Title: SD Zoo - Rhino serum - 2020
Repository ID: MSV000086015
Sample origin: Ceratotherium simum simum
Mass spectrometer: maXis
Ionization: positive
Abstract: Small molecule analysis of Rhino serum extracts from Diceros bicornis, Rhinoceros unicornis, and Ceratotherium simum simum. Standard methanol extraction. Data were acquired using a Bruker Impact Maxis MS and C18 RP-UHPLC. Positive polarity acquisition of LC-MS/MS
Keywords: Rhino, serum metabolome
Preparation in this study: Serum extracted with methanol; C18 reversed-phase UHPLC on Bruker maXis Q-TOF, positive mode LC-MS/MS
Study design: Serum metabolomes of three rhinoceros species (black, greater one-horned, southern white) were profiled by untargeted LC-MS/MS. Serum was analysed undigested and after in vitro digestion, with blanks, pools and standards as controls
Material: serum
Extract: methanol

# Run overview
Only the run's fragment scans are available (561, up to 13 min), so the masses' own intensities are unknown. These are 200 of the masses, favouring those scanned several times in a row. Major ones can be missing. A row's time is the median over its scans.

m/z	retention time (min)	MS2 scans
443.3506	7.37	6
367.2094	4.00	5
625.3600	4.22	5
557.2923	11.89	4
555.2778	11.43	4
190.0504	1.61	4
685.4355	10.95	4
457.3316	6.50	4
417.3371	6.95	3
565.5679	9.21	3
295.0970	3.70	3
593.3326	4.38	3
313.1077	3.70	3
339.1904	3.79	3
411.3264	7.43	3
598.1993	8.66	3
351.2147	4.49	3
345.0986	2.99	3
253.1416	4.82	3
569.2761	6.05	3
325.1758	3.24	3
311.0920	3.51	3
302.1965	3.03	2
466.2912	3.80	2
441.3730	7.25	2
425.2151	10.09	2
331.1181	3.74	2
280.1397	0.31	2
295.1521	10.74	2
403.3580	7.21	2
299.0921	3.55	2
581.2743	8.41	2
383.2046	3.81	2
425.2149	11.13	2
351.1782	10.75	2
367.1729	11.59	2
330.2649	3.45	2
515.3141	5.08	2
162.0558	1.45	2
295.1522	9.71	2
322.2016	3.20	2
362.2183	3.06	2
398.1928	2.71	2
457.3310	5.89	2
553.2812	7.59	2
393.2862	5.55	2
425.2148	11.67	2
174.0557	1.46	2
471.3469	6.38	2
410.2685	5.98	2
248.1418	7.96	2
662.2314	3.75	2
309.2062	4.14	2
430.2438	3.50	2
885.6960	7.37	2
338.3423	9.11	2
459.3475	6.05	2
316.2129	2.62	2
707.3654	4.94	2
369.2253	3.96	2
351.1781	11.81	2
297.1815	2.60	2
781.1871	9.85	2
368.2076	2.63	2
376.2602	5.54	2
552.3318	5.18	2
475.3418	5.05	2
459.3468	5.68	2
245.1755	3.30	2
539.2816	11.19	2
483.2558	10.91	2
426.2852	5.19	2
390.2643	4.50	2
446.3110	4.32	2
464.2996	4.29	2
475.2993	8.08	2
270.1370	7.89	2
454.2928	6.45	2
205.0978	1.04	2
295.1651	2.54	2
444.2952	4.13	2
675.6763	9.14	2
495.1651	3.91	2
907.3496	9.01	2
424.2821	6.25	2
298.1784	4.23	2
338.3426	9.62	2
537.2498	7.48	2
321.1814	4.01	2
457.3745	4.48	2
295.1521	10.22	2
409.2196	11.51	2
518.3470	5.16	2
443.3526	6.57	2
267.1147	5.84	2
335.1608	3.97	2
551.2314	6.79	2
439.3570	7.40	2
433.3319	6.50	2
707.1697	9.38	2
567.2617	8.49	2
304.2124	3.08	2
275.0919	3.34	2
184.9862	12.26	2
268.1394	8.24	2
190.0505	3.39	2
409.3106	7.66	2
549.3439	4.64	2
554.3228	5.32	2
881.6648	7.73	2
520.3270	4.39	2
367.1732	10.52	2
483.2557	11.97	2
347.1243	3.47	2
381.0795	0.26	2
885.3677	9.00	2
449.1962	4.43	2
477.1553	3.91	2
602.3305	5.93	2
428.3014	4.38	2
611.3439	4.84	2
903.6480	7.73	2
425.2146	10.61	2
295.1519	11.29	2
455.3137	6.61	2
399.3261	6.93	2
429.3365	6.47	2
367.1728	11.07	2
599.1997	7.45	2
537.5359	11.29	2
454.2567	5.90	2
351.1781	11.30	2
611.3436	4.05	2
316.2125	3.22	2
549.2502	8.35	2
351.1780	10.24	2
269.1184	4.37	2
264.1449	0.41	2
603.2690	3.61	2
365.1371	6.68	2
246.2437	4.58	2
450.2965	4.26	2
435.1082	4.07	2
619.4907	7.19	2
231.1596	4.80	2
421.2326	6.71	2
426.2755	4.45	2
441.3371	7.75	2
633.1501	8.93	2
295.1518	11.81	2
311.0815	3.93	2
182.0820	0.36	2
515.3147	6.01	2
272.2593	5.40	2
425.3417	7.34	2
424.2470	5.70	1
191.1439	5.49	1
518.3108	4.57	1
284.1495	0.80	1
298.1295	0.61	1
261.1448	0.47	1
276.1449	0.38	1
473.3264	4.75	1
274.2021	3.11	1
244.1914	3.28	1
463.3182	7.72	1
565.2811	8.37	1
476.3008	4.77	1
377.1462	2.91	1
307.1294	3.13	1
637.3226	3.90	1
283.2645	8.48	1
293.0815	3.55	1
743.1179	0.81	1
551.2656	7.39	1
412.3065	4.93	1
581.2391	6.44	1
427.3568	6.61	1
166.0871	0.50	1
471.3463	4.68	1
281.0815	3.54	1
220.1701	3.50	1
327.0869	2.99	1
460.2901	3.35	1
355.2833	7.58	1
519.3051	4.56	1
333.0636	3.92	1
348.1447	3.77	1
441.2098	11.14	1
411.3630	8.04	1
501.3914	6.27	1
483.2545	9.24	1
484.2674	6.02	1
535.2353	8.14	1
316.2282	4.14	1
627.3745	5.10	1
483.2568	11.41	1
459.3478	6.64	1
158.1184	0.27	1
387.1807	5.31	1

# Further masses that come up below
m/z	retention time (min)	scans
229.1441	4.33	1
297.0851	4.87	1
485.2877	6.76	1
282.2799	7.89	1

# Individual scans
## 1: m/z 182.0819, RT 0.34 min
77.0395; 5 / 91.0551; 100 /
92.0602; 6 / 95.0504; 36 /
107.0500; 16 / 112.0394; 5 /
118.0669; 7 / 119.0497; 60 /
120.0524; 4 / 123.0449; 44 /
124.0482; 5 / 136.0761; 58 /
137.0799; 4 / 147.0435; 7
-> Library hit: Tyrosine; C9H11NO3; [M+H]+; NC(Cc1ccc(O)cc1)C(=O)O. Regioisomers cannot be ruled out by MS2. (Organic acids and derivatives / Carboxylic acids and derivatives).
Annotated peaks:
- 136.0761 C8H10NO+ tyrosine immonium
- 123.0449 C7H7O2+ loss of C2H5NO
- 119.0497 C8H7O+ loss of CH5NO2
- 107.0500 C7H7O+ hydroxybenzyl
- 95.0504 C6H7O+ (*c1ccc(O)cc1)
- 91.0551 C7H7+ benzyl/tropylium
- 77.0395 C6H5+ phenyl

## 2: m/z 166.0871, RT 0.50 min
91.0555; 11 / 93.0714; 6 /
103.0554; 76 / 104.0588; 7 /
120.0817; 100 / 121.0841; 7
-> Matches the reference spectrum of Phenylalanine. Formula C9H11NO2, ion [M+H]+, structure NC(Cc1ccccc1)C(=O)O. Compound class: Organic acids and derivatives > Carboxylic acids and derivatives.
Annotated peaks:
- 120.0817 C8H10N+ phenylalanine immonium
- 103.0554 C8H7+ loss of CH5NO2
- 93.0714 C7H9+ (*Cc1ccccc1)
- 91.0555 C7H7+ benzyl/tropylium

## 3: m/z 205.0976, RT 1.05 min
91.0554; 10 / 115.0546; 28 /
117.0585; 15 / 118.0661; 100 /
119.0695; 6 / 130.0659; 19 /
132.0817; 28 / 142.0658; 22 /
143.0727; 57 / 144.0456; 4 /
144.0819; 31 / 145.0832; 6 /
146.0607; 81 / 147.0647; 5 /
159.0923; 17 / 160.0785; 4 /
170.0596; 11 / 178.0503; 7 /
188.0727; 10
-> [M+H]+, C11H12N2O2, NC(Cc1c[nH]c2ccccc12)C(=O)O, Tryptophan [level 2]. (Organoheterocyclic compounds / Indoles and derivatives).
Annotated peaks:
- 188.0727 C11H10NO2+ loss of NH3
- 159.0923 C10H11N2+ tryptophan immonium
- 146.0607 C9H8NO+ loss of C2H5NO
- 144.0819 C10H10N+ loss of CH3NO2
- 142.0658 C10H8N+ loss of CH5NO2
- 132.0817 C9H10N+ (*Cc1c[nH]c2ccccc12)
- 130.0659 C9H8N+ indolylmethyl (quinolinium)
- 118.0661 C8H8N+ (*c1c[nH]c2ccccc12)
- 117.0585 C8H7N+•
- 115.0546 C9H7+ loss of C2H6N2O2
- 91.0554 C7H7+ loss of C4H6N2O2

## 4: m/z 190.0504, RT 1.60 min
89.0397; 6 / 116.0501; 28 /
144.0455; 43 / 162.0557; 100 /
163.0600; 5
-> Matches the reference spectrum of Kynurenic acid. Formula C10H7NO3, ion [M+H]+, structure O=C(O)c1cc(O)c2ccccc2n1. Alternative with the same formula: 1-oxo-1,2-dihydroisoquinoline-3-carboxylic acid (O=C(O)c1cc2ccccc2c(=O)[nH]1). (Quinolines and derivatives).
Annotated peaks:
- 162.0557 C9H8NO2+ loss of CO
- 144.0455 C9H6NO+ loss of CH2O2
- 116.0501 C8H6N+ loss of C2H2O3
- 89.0397 C7H5+ loss of C3H3NO3

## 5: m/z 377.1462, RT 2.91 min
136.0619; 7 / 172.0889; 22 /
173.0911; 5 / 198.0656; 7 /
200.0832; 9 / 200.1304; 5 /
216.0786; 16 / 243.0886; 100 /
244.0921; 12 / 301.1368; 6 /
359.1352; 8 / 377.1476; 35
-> Level 3: C17H20N4O6 | [M+H]+ | Riboflavin or isomer | Cc1cc2nc3c(=O)[nH]c(=O)nc-3n(CC(O)C(O)C(O)CO)c2cc1C. Belongs to Pteridines and derivatives.
Annotated peaks:
- 377.1476 precursor
- 359.1352 C17H19N4O5+ loss of H2O
- 200.0832 C11H10N3O+ loss of C6H11NO5
- 172.0889 C10H10N3+

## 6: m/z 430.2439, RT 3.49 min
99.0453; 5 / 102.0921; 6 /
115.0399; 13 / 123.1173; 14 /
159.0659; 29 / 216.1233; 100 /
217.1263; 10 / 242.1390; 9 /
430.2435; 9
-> [M+H]+ of C21H35NO8, probably COC(=O)CCC(=O)OCCN1C(C)(C)CC(OC(=O)CCC(=O)OC)CC1(C)C. (p = 0.78). Likely class: Carboxylic acids and derivatives.
Candidates for C21H35NO8 [M+H]+, with the chance of each:
- COC(=O)CCC(=O)OCCN1C(C)(C)CC(OC(=O)CCC(=O)OC)CC1(C)C (0.78)
- none of these (0.22)
Annotated peaks:
- 430.2435 precursor
- 242.1390 C12H20NO4+ loss of C9H16O4
- 216.1233 C10H18NO4+
- 159.0659 C7H11O4+ (*CCOC(=O)CCC(=O)OC)
- 123.1173 C9H15+
- 115.0399 C5H7O3+ (*C(=O)CCC(=O)OC)
- 102.0921 C5H12NO+
- 99.0453 C5H7O2+

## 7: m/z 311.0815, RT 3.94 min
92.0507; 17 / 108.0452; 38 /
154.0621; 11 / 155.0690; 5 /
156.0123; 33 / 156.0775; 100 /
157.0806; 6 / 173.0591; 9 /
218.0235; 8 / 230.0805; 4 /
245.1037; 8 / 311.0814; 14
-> [M+H]+ of C12H14N4O4S, probably Sulfadimethoxine, COc1cc(NS(=O)(=O)c2ccc(N)cc2)nc(OC)n1. (p = 0.79). Likely class: Benzene and substituted derivatives.
Candidates for C12H14N4O4S [M+H]+, with the chance of each:
- Sulfadimethoxine, COc1cc(NS(=O)(=O)c2ccc(N)cc2)nc(OC)n1 (0.79)
- sulphamoprine, COc1cc(OC)nc(NS(=O)(=O)c2ccc(N)cc2)n1 (0.09)
- Sulfadoxine, COc1ncnc(NS(=O)(=O)c2ccc(N)cc2)c1OC (0.05)
- none of these (0.07)
Annotated peaks:
- 311.0814 precursor
- 245.1037 C12H13N4O2+ loss of H2O2S
- 218.0235 C6H8N3O4S+ (*S(=O)(=O)Nc1cc(OC)nc(OC)n1)
- 156.0775 C6H10N3O2+ (*Nc1cc(OC)nc(OC)n1)
- 156.0123 C6H6NO2S+ (*S(=O)(=O)c1ccc(N)cc1)
- 154.0621 C6H8N3O2+ (*Nc1cc(OC)nc(OC)n1)
- 108.0452 C6H6NO+
- 92.0507 C6H6N+ (*c1ccc(N)cc1)

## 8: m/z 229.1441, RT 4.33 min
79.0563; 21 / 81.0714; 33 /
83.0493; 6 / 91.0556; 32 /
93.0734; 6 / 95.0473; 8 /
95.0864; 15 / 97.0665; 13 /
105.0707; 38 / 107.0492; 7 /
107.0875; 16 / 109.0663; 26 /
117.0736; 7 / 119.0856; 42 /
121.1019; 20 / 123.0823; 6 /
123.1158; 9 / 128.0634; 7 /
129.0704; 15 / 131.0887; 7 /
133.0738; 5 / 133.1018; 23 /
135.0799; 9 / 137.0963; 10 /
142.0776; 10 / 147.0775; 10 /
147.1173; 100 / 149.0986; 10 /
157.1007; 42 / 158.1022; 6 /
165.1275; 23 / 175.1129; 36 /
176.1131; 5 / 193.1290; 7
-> Probably FA 12:2;O2, C12H20O4, as [M+H]+. (p = 0.73).
Annotated peaks:
- 175.1129 C12H15O+ loss of 3 H2O
- 165.1275 C11H17O+ loss of CH2O2 + H2O
- 147.1173 C11H15+
- 137.0963 C9H13O+ loss of C3H8O3
- 133.1018 C10H13+
- 129.0704 C10H9+
- 121.1019 C9H13+ loss of C3H8O4
- 119.0856 C9H11+
- 109.0663 C7H9O+ loss of C5H12O3
- 107.0492 C7H7O+
- 105.0707 C8H9+
- 95.0864 C7H11+ loss of C5H10O4
- 91.0556 C7H7+
- 83.0493 C5H7O+ loss of C7H14O3
- 81.0714 C6H9+ loss of C6H12O4

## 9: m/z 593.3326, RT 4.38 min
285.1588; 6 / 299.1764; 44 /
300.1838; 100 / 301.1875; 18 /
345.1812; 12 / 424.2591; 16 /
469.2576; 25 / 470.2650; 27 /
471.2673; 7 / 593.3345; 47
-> Ion C33H45N4O6+, likely [M+H]+ of C33H44N4O6; structure open. (p = 0.97). Likely class: Tetrapyrroles and derivatives.
Candidates for C33H44N4O6 [M+H]+, with the chance of each:
- Urobilinogen, CCC1=C(C)C(Cc2[nH]c(Cc3[nH]c(CC4NC(=O)C(C)=C4CC)c(C)c3CCC(=O)O)c(CCC(=O)O)c2C)NC1=O (0.49)
- CCC=C(C)C(Cc1[nH]c(C=C2N=C(CC3NC(=O)C(C)=C3CC)C(C)=C2CCC(=O)O)c(CCC(=O)O)c1C)NC=O (0.04)
- none of these (0.47)
Annotated peaks:
- 593.3345 precursor
- 469.2576 C26H35N3O5+•
- 424.2591 C22H36N2O6+•
- 345.1812 C19H25N2O4+
- 300.1838 C15H26NO5+
- 299.1764 C18H23N2O2+

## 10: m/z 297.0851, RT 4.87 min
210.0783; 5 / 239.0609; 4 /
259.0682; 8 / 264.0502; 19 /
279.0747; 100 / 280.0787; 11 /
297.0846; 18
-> [M+H]+, C14H11F3N2O2, Cc1c(Nc2ncccc2C(=O)O)cccc1C(F)(F)F, Flunixin [level 2] No standard was run, so an isomer is possible. Compound class: Benzenoids > Benzene and substituted derivatives.
Annotated peaks:
- 297.0846 precursor
- 279.0747 C14H10F3N2O+ loss of H2O
- 259.0682 C14H9F2N2O+

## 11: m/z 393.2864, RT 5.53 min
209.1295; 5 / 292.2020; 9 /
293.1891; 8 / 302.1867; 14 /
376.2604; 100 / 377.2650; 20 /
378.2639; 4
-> Tentatively CC(C)(C)C(=O)Nc1cc(NC(=O)C(C)(C)C)cc(NC(=O)C(C)(C)C)c1 (C21H33N3O3, [M+NH4]+). (p = 0.67). Likely class: Benzene and substituted derivatives.
Candidates for C21H33N3O3 [M+NH4]+, with the chance of each:
- CC(C)(C)C(=O)Nc1cc(NC(=O)C(C)(C)C)cc(NC(=O)C(C)(C)C)c1 (0.67)
- N-[3,5-bis(2-methylbutanoylamino)phenyl]-2-methylbutanamide, CCC(C)C(=O)Nc1cc(NC(=O)C(C)CC)cc(NC(=O)C(C)CC)c1 (0.05)
- none of these (0.28)
Annotated peaks:
- 376.2604 C21H34N3O3+ loss of NH3
- 293.1891 C16H25N2O3+ loss of C5H12N2
- 209.1295 C11H17N2O2+ loss of C10H20N2O

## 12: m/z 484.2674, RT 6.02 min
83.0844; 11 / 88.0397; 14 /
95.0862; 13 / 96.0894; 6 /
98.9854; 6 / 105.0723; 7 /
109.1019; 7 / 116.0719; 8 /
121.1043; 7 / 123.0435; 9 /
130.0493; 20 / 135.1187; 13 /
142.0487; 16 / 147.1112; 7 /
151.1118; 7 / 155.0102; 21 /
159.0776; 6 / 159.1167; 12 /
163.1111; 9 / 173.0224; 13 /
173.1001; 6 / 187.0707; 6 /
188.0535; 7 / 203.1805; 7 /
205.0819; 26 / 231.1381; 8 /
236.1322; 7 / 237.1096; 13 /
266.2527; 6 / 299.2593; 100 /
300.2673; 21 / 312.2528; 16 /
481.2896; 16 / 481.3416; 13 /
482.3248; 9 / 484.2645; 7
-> Probably LPS 15:0, C21H42NO9P, as [M+H]+. (p = 0.72).
Annotated peaks:
- 484.2645 precursor
- 299.2593 C18H35O3+ loss of C3H8NO6P
- 231.1381 C15H19O2+
- 203.1805 C15H23+
- 173.0224 C3H10O6P+
- 151.1118 C10H15O+
- 135.1187 C10H15+
- 116.0719 C5H10NO2+
- 109.1019 C8H13+
- 98.9854 H4O4P+
- 95.0862 C7H11+
- 88.0397 C3H6NO2+

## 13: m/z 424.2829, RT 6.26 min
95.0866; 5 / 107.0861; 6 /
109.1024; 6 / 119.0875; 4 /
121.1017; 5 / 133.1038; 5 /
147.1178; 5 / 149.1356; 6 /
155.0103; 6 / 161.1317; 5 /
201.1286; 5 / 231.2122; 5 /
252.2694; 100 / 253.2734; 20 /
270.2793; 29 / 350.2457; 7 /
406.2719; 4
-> A weak lead: LPE O-15:1, C20H42NO6P, [M+H]+. (p = 0.80).
Annotated peaks:
- 406.2719 C20H41NO5P+ loss of H2O
- 350.2457 C17H37NO4P+ loss of C3H6O2
- 270.2793 C17H36NO+ loss of C3H7O5P
- 252.2694 C17H34N+ loss of C3H9O6P
- 231.2122 C17H27+
- 201.1286 C14H17O+
- 147.1178 C11H15+
- 121.1017 C9H13+
- 109.1024 C8H13+
- 107.0861 C8H11+
- 95.0866 C7H11+

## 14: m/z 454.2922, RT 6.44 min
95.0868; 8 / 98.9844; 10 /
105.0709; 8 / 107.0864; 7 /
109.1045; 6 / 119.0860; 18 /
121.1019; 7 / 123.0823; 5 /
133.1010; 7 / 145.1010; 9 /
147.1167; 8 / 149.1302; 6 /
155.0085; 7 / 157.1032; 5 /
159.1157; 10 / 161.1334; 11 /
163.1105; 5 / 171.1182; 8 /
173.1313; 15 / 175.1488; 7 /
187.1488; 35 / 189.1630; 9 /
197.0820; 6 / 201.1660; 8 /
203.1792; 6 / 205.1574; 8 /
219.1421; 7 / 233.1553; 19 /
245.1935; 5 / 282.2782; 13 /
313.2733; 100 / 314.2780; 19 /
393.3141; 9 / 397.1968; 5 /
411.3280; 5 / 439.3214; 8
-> Lipid: LPE 16:0 (C21H44NO7P, [M+H]+).
Annotated peaks:
- 233.1553 C15H21O2+
- 201.1660 C15H21+
- 197.0820 C10H13O4+
- 187.1488 C14H19+
- 175.1488 C13H19+
- 171.1182 C13H15+
- 161.1334 C12H17+
- 147.1167 C11H15+
- 121.1019 C9H13+
- 119.0860 C9H11+
- 107.0864 C8H11+
- 105.0709 C8H9+
- 98.9844 H4O4P+
- 95.0868 C7H11+

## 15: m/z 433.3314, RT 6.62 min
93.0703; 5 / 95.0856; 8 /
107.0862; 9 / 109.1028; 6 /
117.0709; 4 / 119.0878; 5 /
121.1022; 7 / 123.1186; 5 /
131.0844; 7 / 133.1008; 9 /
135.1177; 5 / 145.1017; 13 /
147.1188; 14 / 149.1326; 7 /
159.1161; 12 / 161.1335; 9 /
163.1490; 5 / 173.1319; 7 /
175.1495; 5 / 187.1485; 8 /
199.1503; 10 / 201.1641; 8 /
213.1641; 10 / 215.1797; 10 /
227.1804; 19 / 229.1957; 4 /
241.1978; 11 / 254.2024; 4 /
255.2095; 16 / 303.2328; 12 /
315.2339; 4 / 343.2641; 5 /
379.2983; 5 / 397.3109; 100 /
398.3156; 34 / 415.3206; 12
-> Putatively trihydroxycholestanoic acid (C27H46O5, [M+H-H2O]+): CC(CCCC(C)C1CCC2C3C(O)CC4CC(O)CCC4(C)C3CC(O)C12C)C(=O)O. Class: Lipids and lipid-like molecules / Steroids and steroid derivatives.
Annotated peaks:
- 397.3109 C27H41O2+ loss of 2 H2O
- 315.2339 C21H31O2+ loss of C6H14O2
- 303.2328 C20H31O2+ loss of C7H14O2
- 241.1978 C18H25+ loss of C9H20O4
- 227.1804 C17H23+
- 215.1797 C16H23+
- 213.1641 C16H21+
- 201.1641 C15H21+
- 199.1503 C15H19+
- 187.1485 C14H19+
- 175.1495 C13H19+
- 161.1335 C12H17+
- 149.1326 C11H17+
- 145.1017 C11H13+
- 135.1177 C10H15+
- 123.1186 C9H15+
- 121.1022 C9H13+
- 109.1028 C8H13+
- 107.0862 C8H11+
- 95.0856 C7H11+

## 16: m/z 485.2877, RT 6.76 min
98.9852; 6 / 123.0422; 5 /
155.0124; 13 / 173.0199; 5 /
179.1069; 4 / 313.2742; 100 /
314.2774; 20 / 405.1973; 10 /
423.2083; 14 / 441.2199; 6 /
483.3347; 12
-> Probably LPG 16:0, C22H45O9P, as [M+H]+. A better scan would help confirm this. (p = 0.71).
Annotated peaks:
- 313.2742 C19H37O3+ loss of C3H9O6P
- 179.1069 C11H15O2+
- 98.9852 H4O4P+

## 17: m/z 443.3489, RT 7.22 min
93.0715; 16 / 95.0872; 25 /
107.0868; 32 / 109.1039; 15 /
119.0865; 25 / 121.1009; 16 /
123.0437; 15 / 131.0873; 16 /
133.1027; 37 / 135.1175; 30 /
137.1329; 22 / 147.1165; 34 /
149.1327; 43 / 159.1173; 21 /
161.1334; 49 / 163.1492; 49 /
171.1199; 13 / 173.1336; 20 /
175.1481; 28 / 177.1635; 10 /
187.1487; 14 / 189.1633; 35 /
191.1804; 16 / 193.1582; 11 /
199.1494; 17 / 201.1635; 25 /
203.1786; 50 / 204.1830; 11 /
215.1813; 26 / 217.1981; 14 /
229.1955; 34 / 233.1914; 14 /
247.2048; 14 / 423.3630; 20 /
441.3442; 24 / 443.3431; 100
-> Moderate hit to 5beta-Cholestane-3alpha,7alpha,26-triol, CC(CO)CCCC(C)C1CCC2C3C(O)CC4CC(O)CCC4(C)C3CCC12C; C27H48O3 as [M+Na]+. The formula is firmer than the structure. Class: Steroids and steroid derivatives.
Annotated peaks:
- 229.1955 C17H25+
- 215.1813 C16H23+
- 191.1804 C14H23+
- 187.1487 C14H19+
- 173.1336 C13H17+
- 163.1492 C12H19+
- 161.1334 C12H17+
- 159.1173 C12H15+
- 149.1327 C11H17+
- 137.1329 C10H17+
- 135.1175 C10H15+
- 133.1027 C10H13+
- 119.0865 C9H11+
- 107.0868 C8H11+

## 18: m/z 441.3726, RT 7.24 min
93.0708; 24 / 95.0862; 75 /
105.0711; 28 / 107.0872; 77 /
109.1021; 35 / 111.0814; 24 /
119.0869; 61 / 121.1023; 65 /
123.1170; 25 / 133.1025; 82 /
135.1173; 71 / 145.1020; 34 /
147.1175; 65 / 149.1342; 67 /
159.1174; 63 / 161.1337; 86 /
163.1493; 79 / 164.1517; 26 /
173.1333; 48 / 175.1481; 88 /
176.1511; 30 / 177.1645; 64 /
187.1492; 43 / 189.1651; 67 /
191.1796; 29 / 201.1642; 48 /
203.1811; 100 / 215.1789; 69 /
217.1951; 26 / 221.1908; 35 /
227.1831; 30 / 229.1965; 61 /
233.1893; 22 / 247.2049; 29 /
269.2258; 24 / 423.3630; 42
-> Neutral formula C30H48O2 ([M+H]+); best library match Soyaspongenol C, SMILES CC1(C)C=CC2(C)CCC3(C)C(=CCC4C5(C)CCC(O)C(C)(CO)C5CCC43C)C2C1. (Lipids and lipid-like molecules / Prenol lipids).
Annotated peaks:
- 423.3630 C30H47O+ loss of H2O
- 229.1965 C17H25+
- 221.1908 C15H25O+
- 203.1811 C15H23+
- 201.1642 C15H21+
- 191.1796 C14H23+
- 189.1651 C14H21+
- 187.1492 C14H19+
- 177.1645 C13H21+
- 173.1333 C13H17+
- 163.1493 C12H19+
- 161.1337 C12H17+
- 159.1174 C12H15+
- 149.1342 C11H17+
- 147.1175 C11H15+
- 145.1020 C11H13+
- 135.1173 C10H15+
- 133.1025 C10H13+
- 123.1170 C9H15+
- 121.1023 C9H13+
- 119.0869 C9H11+
- 111.0814 C7H11O+
- 109.1021 C8H13+
- 107.0872 C8H11+
- 105.0711 C8H9+
- 95.0862 C7H11+
- 93.0708 C7H9+

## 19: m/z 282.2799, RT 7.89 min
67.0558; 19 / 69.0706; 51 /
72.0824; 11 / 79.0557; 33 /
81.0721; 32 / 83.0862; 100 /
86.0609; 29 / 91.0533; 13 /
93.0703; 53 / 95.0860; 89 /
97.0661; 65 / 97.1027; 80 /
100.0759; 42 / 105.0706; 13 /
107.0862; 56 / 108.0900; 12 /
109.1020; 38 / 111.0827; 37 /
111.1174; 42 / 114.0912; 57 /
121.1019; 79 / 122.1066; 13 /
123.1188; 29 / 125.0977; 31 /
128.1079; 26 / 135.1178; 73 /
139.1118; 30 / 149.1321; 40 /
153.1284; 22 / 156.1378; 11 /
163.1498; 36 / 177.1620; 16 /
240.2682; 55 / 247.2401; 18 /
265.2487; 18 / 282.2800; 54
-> Probably FA 18:1 amide, C18H35NO, as [M+H]+. (p = 0.73).
Annotated peaks:
- 282.2800 precursor
- 153.1284 C10H17O+ loss of C8H19N
- 139.1118 C9H15O+ loss of C9H21N
- 135.1178 C10H15+
- 128.1079 C7H14NO+ loss of C11H22
- 125.0977 C8H13O+ loss of C10H23N
- 121.1019 C9H13+
- 114.0912 C6H12NO+ loss of C12H24
- 111.1174 C8H15+ loss of C10H21NO
- 109.1020 C8H13+ loss of C10H23NO
- 107.0862 C8H11+
- 105.0706 C8H9+
- 100.0759 C5H10NO+ loss of C13H26
- 97.1027 C7H13+ loss of C11H23NO
- 97.0661 C6H9O+ loss of C12H27N
- 95.0860 C7H11+ loss of C11H25NO
- 93.0703 C7H9+
- 86.0609 C4H8NO+ loss of C14H28
- 83.0862 C6H11+ loss of C12H25NO
- 79.0557 C6H7+
- 69.0706 C5H9+

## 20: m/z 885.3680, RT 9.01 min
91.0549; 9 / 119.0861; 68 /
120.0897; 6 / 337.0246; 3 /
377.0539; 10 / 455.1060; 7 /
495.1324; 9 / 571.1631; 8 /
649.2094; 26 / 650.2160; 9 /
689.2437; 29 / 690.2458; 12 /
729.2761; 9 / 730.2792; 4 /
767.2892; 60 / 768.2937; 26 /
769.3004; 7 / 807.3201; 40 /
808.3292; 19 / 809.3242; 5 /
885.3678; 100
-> Tentatively CC(C)(c1ccccc1)c1ccc(OP2(=O)OCC3(CO2)COP(=O)(Oc2ccc(C(C)(C)c4ccccc4)cc2C(C)(C)c2ccccc2)OC3)c(C(C)(C)c2ccccc2)c1 (C53H58O8P2, [M+H]+). (p = 0.55).
Candidates for C53H58O8P2 [M+H]+, with the chance of each:
- CC(C)(c1ccccc1)c1ccc(OP2(=O)OCC3(CO2)COP(=O)(Oc2ccc(C(C)(C)c4ccccc4)cc2C(C)(C)c2ccccc2)OC3)c(C(C)(C)c2ccccc2)c1 (0.55)
- none of these (0.45)
Annotated peaks:
- 885.3678 precursor
- 808.3292 C47H54O8P2+•
- 767.2892 C51H45O3P2+
- 729.2761 C41H47O8P2+ loss of C12H12
- 689.2437 C38H43O8P2+ loss of C15H16
- 650.2160 C42H36O3P2+•
- 649.2094 C42H35O3P2+
- 571.1631 C36H29O3P2+
- 495.1324 C30H25O3P2+
- 337.0246 C11H15O8P2+
- 119.0861 C9H11+
- 91.0549 C7H7+

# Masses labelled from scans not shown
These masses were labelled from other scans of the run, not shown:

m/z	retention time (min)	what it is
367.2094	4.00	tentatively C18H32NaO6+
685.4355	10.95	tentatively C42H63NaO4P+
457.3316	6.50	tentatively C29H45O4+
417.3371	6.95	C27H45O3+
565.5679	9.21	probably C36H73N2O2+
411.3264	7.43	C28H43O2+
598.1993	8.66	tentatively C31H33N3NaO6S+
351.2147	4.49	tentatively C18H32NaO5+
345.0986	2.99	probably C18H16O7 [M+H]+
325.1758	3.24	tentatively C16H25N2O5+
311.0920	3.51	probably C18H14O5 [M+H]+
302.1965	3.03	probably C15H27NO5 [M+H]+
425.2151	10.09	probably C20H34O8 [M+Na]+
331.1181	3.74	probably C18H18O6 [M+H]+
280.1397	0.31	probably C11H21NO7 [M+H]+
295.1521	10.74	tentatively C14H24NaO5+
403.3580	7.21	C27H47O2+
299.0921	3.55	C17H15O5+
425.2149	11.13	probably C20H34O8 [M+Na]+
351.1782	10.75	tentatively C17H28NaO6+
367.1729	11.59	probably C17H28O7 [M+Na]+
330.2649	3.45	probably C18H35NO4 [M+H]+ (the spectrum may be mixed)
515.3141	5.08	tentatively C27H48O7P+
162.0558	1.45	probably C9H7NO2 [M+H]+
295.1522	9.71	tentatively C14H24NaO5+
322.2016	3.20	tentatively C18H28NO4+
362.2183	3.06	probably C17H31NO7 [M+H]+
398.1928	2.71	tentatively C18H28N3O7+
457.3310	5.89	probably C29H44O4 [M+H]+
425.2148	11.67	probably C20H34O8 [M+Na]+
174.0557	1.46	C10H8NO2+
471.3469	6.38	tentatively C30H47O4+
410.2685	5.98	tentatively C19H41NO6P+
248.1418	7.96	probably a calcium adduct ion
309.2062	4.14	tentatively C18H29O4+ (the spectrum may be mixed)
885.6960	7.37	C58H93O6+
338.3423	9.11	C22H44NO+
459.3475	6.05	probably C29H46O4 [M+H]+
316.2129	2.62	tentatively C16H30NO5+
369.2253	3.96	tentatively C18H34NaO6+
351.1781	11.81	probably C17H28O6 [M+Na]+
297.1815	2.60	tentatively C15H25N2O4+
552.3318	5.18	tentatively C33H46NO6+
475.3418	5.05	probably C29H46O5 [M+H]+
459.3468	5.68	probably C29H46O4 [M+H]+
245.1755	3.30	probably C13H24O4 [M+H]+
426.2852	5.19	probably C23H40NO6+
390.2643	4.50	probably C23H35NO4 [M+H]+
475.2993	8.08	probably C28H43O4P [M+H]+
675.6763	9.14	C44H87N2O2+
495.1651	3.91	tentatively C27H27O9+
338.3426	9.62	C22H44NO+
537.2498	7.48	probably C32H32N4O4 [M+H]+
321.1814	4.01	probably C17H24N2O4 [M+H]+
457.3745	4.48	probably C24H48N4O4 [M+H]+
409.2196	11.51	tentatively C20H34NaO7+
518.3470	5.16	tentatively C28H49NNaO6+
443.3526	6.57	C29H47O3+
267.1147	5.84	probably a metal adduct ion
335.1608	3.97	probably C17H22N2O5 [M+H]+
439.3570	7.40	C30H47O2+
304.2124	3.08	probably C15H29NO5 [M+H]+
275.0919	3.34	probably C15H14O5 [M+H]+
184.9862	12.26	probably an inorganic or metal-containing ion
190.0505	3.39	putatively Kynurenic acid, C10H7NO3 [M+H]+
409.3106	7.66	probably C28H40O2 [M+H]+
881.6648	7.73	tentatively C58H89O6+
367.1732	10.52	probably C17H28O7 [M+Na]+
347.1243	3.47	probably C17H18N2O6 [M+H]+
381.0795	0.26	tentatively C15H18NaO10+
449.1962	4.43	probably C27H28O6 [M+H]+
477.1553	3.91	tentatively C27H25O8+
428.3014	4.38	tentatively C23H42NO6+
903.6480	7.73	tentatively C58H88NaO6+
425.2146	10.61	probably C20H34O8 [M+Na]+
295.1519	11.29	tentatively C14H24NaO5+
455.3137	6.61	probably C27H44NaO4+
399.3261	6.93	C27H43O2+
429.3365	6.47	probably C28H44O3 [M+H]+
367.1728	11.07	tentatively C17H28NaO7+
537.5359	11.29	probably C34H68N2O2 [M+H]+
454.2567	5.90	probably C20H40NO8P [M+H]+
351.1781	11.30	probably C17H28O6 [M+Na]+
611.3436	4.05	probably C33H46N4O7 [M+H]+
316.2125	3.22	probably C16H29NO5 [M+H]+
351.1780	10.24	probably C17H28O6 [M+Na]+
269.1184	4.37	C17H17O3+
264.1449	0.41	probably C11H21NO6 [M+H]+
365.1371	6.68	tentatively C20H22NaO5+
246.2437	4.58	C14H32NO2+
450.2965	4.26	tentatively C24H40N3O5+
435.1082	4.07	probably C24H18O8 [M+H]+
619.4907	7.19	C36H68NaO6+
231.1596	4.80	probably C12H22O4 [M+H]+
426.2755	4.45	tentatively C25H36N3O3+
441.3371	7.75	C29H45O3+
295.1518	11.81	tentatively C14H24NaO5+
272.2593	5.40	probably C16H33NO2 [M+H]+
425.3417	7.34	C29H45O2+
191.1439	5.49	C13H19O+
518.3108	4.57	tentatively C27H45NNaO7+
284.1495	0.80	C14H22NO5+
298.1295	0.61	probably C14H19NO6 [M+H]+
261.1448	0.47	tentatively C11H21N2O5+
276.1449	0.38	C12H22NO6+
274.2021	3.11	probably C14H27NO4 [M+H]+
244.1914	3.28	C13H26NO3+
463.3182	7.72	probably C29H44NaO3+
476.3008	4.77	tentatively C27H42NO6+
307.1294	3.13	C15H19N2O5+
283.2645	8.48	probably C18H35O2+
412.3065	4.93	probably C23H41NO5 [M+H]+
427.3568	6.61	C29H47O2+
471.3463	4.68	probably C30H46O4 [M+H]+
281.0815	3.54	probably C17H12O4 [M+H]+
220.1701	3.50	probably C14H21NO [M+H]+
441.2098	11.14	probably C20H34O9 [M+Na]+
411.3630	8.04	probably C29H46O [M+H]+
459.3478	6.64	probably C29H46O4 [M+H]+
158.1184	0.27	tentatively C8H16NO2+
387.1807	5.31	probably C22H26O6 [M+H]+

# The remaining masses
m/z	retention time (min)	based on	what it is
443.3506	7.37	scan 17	tentatively 5beta-Cholestane-3alpha,7alpha,26-triol or an isomer, C27H48O3 [M+Na]+
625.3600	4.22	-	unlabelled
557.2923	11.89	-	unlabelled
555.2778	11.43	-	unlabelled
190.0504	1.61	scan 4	putatively Kynurenic acid or an isomer, C10H7NO3 [M+H]+
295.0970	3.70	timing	probably [M+H-2H2O]+ of the molecule that gives 331.1181 (C18H18O6)
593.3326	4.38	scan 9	probably C33H44N4O6 [M+H]+
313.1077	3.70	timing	probably [M+H-H2O]+ of the molecule that gives 331.1181 (C18H18O6)
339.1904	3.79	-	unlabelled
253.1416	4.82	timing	probably [M+Na]+ of the molecule that gives 231.1596 (C12H22O4)
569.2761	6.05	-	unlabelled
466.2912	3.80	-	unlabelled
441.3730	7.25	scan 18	putatively Soyaspongenol C, C30H48O2 [M+H]+
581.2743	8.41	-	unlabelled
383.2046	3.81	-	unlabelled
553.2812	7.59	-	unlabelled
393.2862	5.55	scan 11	tentatively CC(C)(C)C(=O)Nc1cc(NC(=O)C(C)(C)C)cc(NC(=O)C(C)(C)C)c1, C21H33N3O3 [M+NH4]+, usually a lab contaminant
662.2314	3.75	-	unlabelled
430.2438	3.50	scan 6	likely COC(=O)CCC(=O)OCCN1C(C)(C)CC(OC(=O)CCC(=O)OC)CC1(C)C, C21H35NO8 [M+H]+, usually a lab contaminant
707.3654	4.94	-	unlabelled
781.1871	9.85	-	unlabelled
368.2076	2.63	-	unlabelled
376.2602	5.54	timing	probably [M+H]+ of the molecule that gives 393.2862 (C21H33N3O3), usually a lab contaminant
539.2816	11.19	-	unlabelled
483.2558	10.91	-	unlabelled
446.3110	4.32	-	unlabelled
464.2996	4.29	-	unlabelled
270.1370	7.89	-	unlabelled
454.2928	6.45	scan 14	LPE 16:0, C21H44NO7P [M+H]+
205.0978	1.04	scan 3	putatively Tryptophan, C11H12N2O2 [M+H]+
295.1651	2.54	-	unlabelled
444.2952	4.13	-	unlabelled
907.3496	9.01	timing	probably [M+Na]+ of the molecule that gives 885.3677 (C53H58O8P2), usually a lab contaminant
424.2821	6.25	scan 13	tentatively LPE O-15:1, C20H42NO6P [M+H]+
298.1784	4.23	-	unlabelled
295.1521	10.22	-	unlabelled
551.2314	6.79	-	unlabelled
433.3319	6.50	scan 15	putatively trihydroxycholestanoic acid, C27H46O5 [M+H-H2O]+
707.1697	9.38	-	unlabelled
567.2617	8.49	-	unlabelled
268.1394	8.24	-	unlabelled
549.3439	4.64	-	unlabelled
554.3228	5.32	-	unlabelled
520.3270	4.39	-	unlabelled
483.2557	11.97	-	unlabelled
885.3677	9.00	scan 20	tentatively CC(C)(c1ccccc1)c1ccc(OP2(=O)OCC3(CO2)COP(=O)(Oc2ccc(C(C)(C)c4ccccc4)cc2C(C)(C)c2ccccc2)OC3)c(C(C)(C)c2ccccc2)c1, C53H58O8P2 [M+H]+, usually a lab contaminant
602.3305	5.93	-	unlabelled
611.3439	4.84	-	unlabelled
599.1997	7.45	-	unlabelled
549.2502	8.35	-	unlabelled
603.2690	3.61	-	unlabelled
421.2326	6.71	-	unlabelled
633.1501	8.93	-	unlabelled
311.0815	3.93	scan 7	likely Sulfadimethoxine, C12H14N4O4S [M+H]+, often an added standard
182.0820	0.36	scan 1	putatively Tyrosine, C9H11NO3 [M+H]+
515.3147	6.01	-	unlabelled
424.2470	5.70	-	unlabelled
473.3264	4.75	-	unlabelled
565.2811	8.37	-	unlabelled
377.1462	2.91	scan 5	tentatively Riboflavin or an isomer, C17H20N4O6 [M+H]+
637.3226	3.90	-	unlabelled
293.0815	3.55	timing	probably [M+H-H2O]+ of the molecule that gives 311.0920 (C18H14O5)
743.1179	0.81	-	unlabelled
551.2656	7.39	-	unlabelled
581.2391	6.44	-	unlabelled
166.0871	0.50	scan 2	putatively Phenylalanine, C9H11NO2 [M+H]+
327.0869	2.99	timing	probably [M+H-H2O]+ of the molecule that gives 345.0986 (C18H16O7)
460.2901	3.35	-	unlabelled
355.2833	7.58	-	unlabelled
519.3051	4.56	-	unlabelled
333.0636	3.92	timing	probably [M+Na]+ of the molecule that gives 311.0815 (likely Sulfadimethoxine), often an added standard
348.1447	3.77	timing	probably [M+NH4]+ of the molecule that gives 331.1181 (C18H18O6)
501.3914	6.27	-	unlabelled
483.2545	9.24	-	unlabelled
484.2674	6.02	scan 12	likely LPS 15:0, C21H42NO9P [M+H]+
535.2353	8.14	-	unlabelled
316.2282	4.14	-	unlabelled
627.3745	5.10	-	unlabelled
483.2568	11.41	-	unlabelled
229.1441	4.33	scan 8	likely FA 12:2;O2, C12H20O4 [M+H]+
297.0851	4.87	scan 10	putatively Flunixin, C14H11F3N2O2 [M+H]+
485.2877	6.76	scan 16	likely LPG 16:0, C22H45O9P [M+H]+
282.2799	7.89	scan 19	likely FA 18:1 amide, C18H35NO [M+H]+, usually a lab contaminant

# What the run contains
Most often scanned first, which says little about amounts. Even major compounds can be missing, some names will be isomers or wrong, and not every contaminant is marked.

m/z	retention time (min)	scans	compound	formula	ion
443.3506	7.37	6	tentatively 5beta-Cholestane-3alpha,7alpha,26-triol or an isomer	C27H48O3	[M+Na]+
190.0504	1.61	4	putatively Kynurenic acid or an isomer	C10H7NO3	[M+H]+
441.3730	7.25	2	putatively Soyaspongenol C	C30H48O2	[M+H]+
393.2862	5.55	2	tentatively CC(C)(C)C(=O)Nc1cc(NC(=O)C(C)(C)C)cc(NC(=O)C(C)(C)C)c1, usually a lab contaminant	C21H33N3O3	[M+NH4]+
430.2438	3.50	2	likely COC(=O)CCC(=O)OCCN1C(C)(C)CC(OC(=O)CCC(=O)OC)CC1(C)C, usually a lab contaminant	C21H35NO8	[M+H]+
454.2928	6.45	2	LPE 16:0	C21H44NO7P	[M+H]+
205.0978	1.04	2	putatively Tryptophan	C11H12N2O2	[M+H]+
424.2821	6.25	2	tentatively LPE O-15:1	C20H42NO6P	[M+H]+
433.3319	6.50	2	putatively trihydroxycholestanoic acid	C27H46O5	[M+H-H2O]+
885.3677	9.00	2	tentatively CC(C)(c1ccccc1)c1ccc(OP2(=O)OCC3(CO2)COP(=O)(Oc2ccc(C(C)(C)c4ccccc4)cc2C(C)(C)c2ccccc2)OC3)c(C(C)(C)c2ccccc2)c1, usually a lab contaminant	C53H58O8P2	[M+H]+
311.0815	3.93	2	likely Sulfadimethoxine, often an added standard	C12H14N4O4S	[M+H]+
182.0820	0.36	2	putatively Tyrosine	C9H11NO3	[M+H]+
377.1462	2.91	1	tentatively Riboflavin or an isomer	C17H20N4O6	[M+H]+
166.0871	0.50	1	putatively Phenylalanine	C9H11NO2	[M+H]+
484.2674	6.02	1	likely LPS 15:0	C21H42NO9P	[M+H]+
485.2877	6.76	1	likely LPG 16:0	C22H45O9P	[M+H]+
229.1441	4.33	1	likely FA 12:2;O2	C12H20O4	[M+H]+
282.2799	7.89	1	likely FA 18:1 amide, usually a lab contaminant	C18H35NO	[M+H]+
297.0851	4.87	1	putatively Flunixin	C14H11F3N2O2	[M+H]+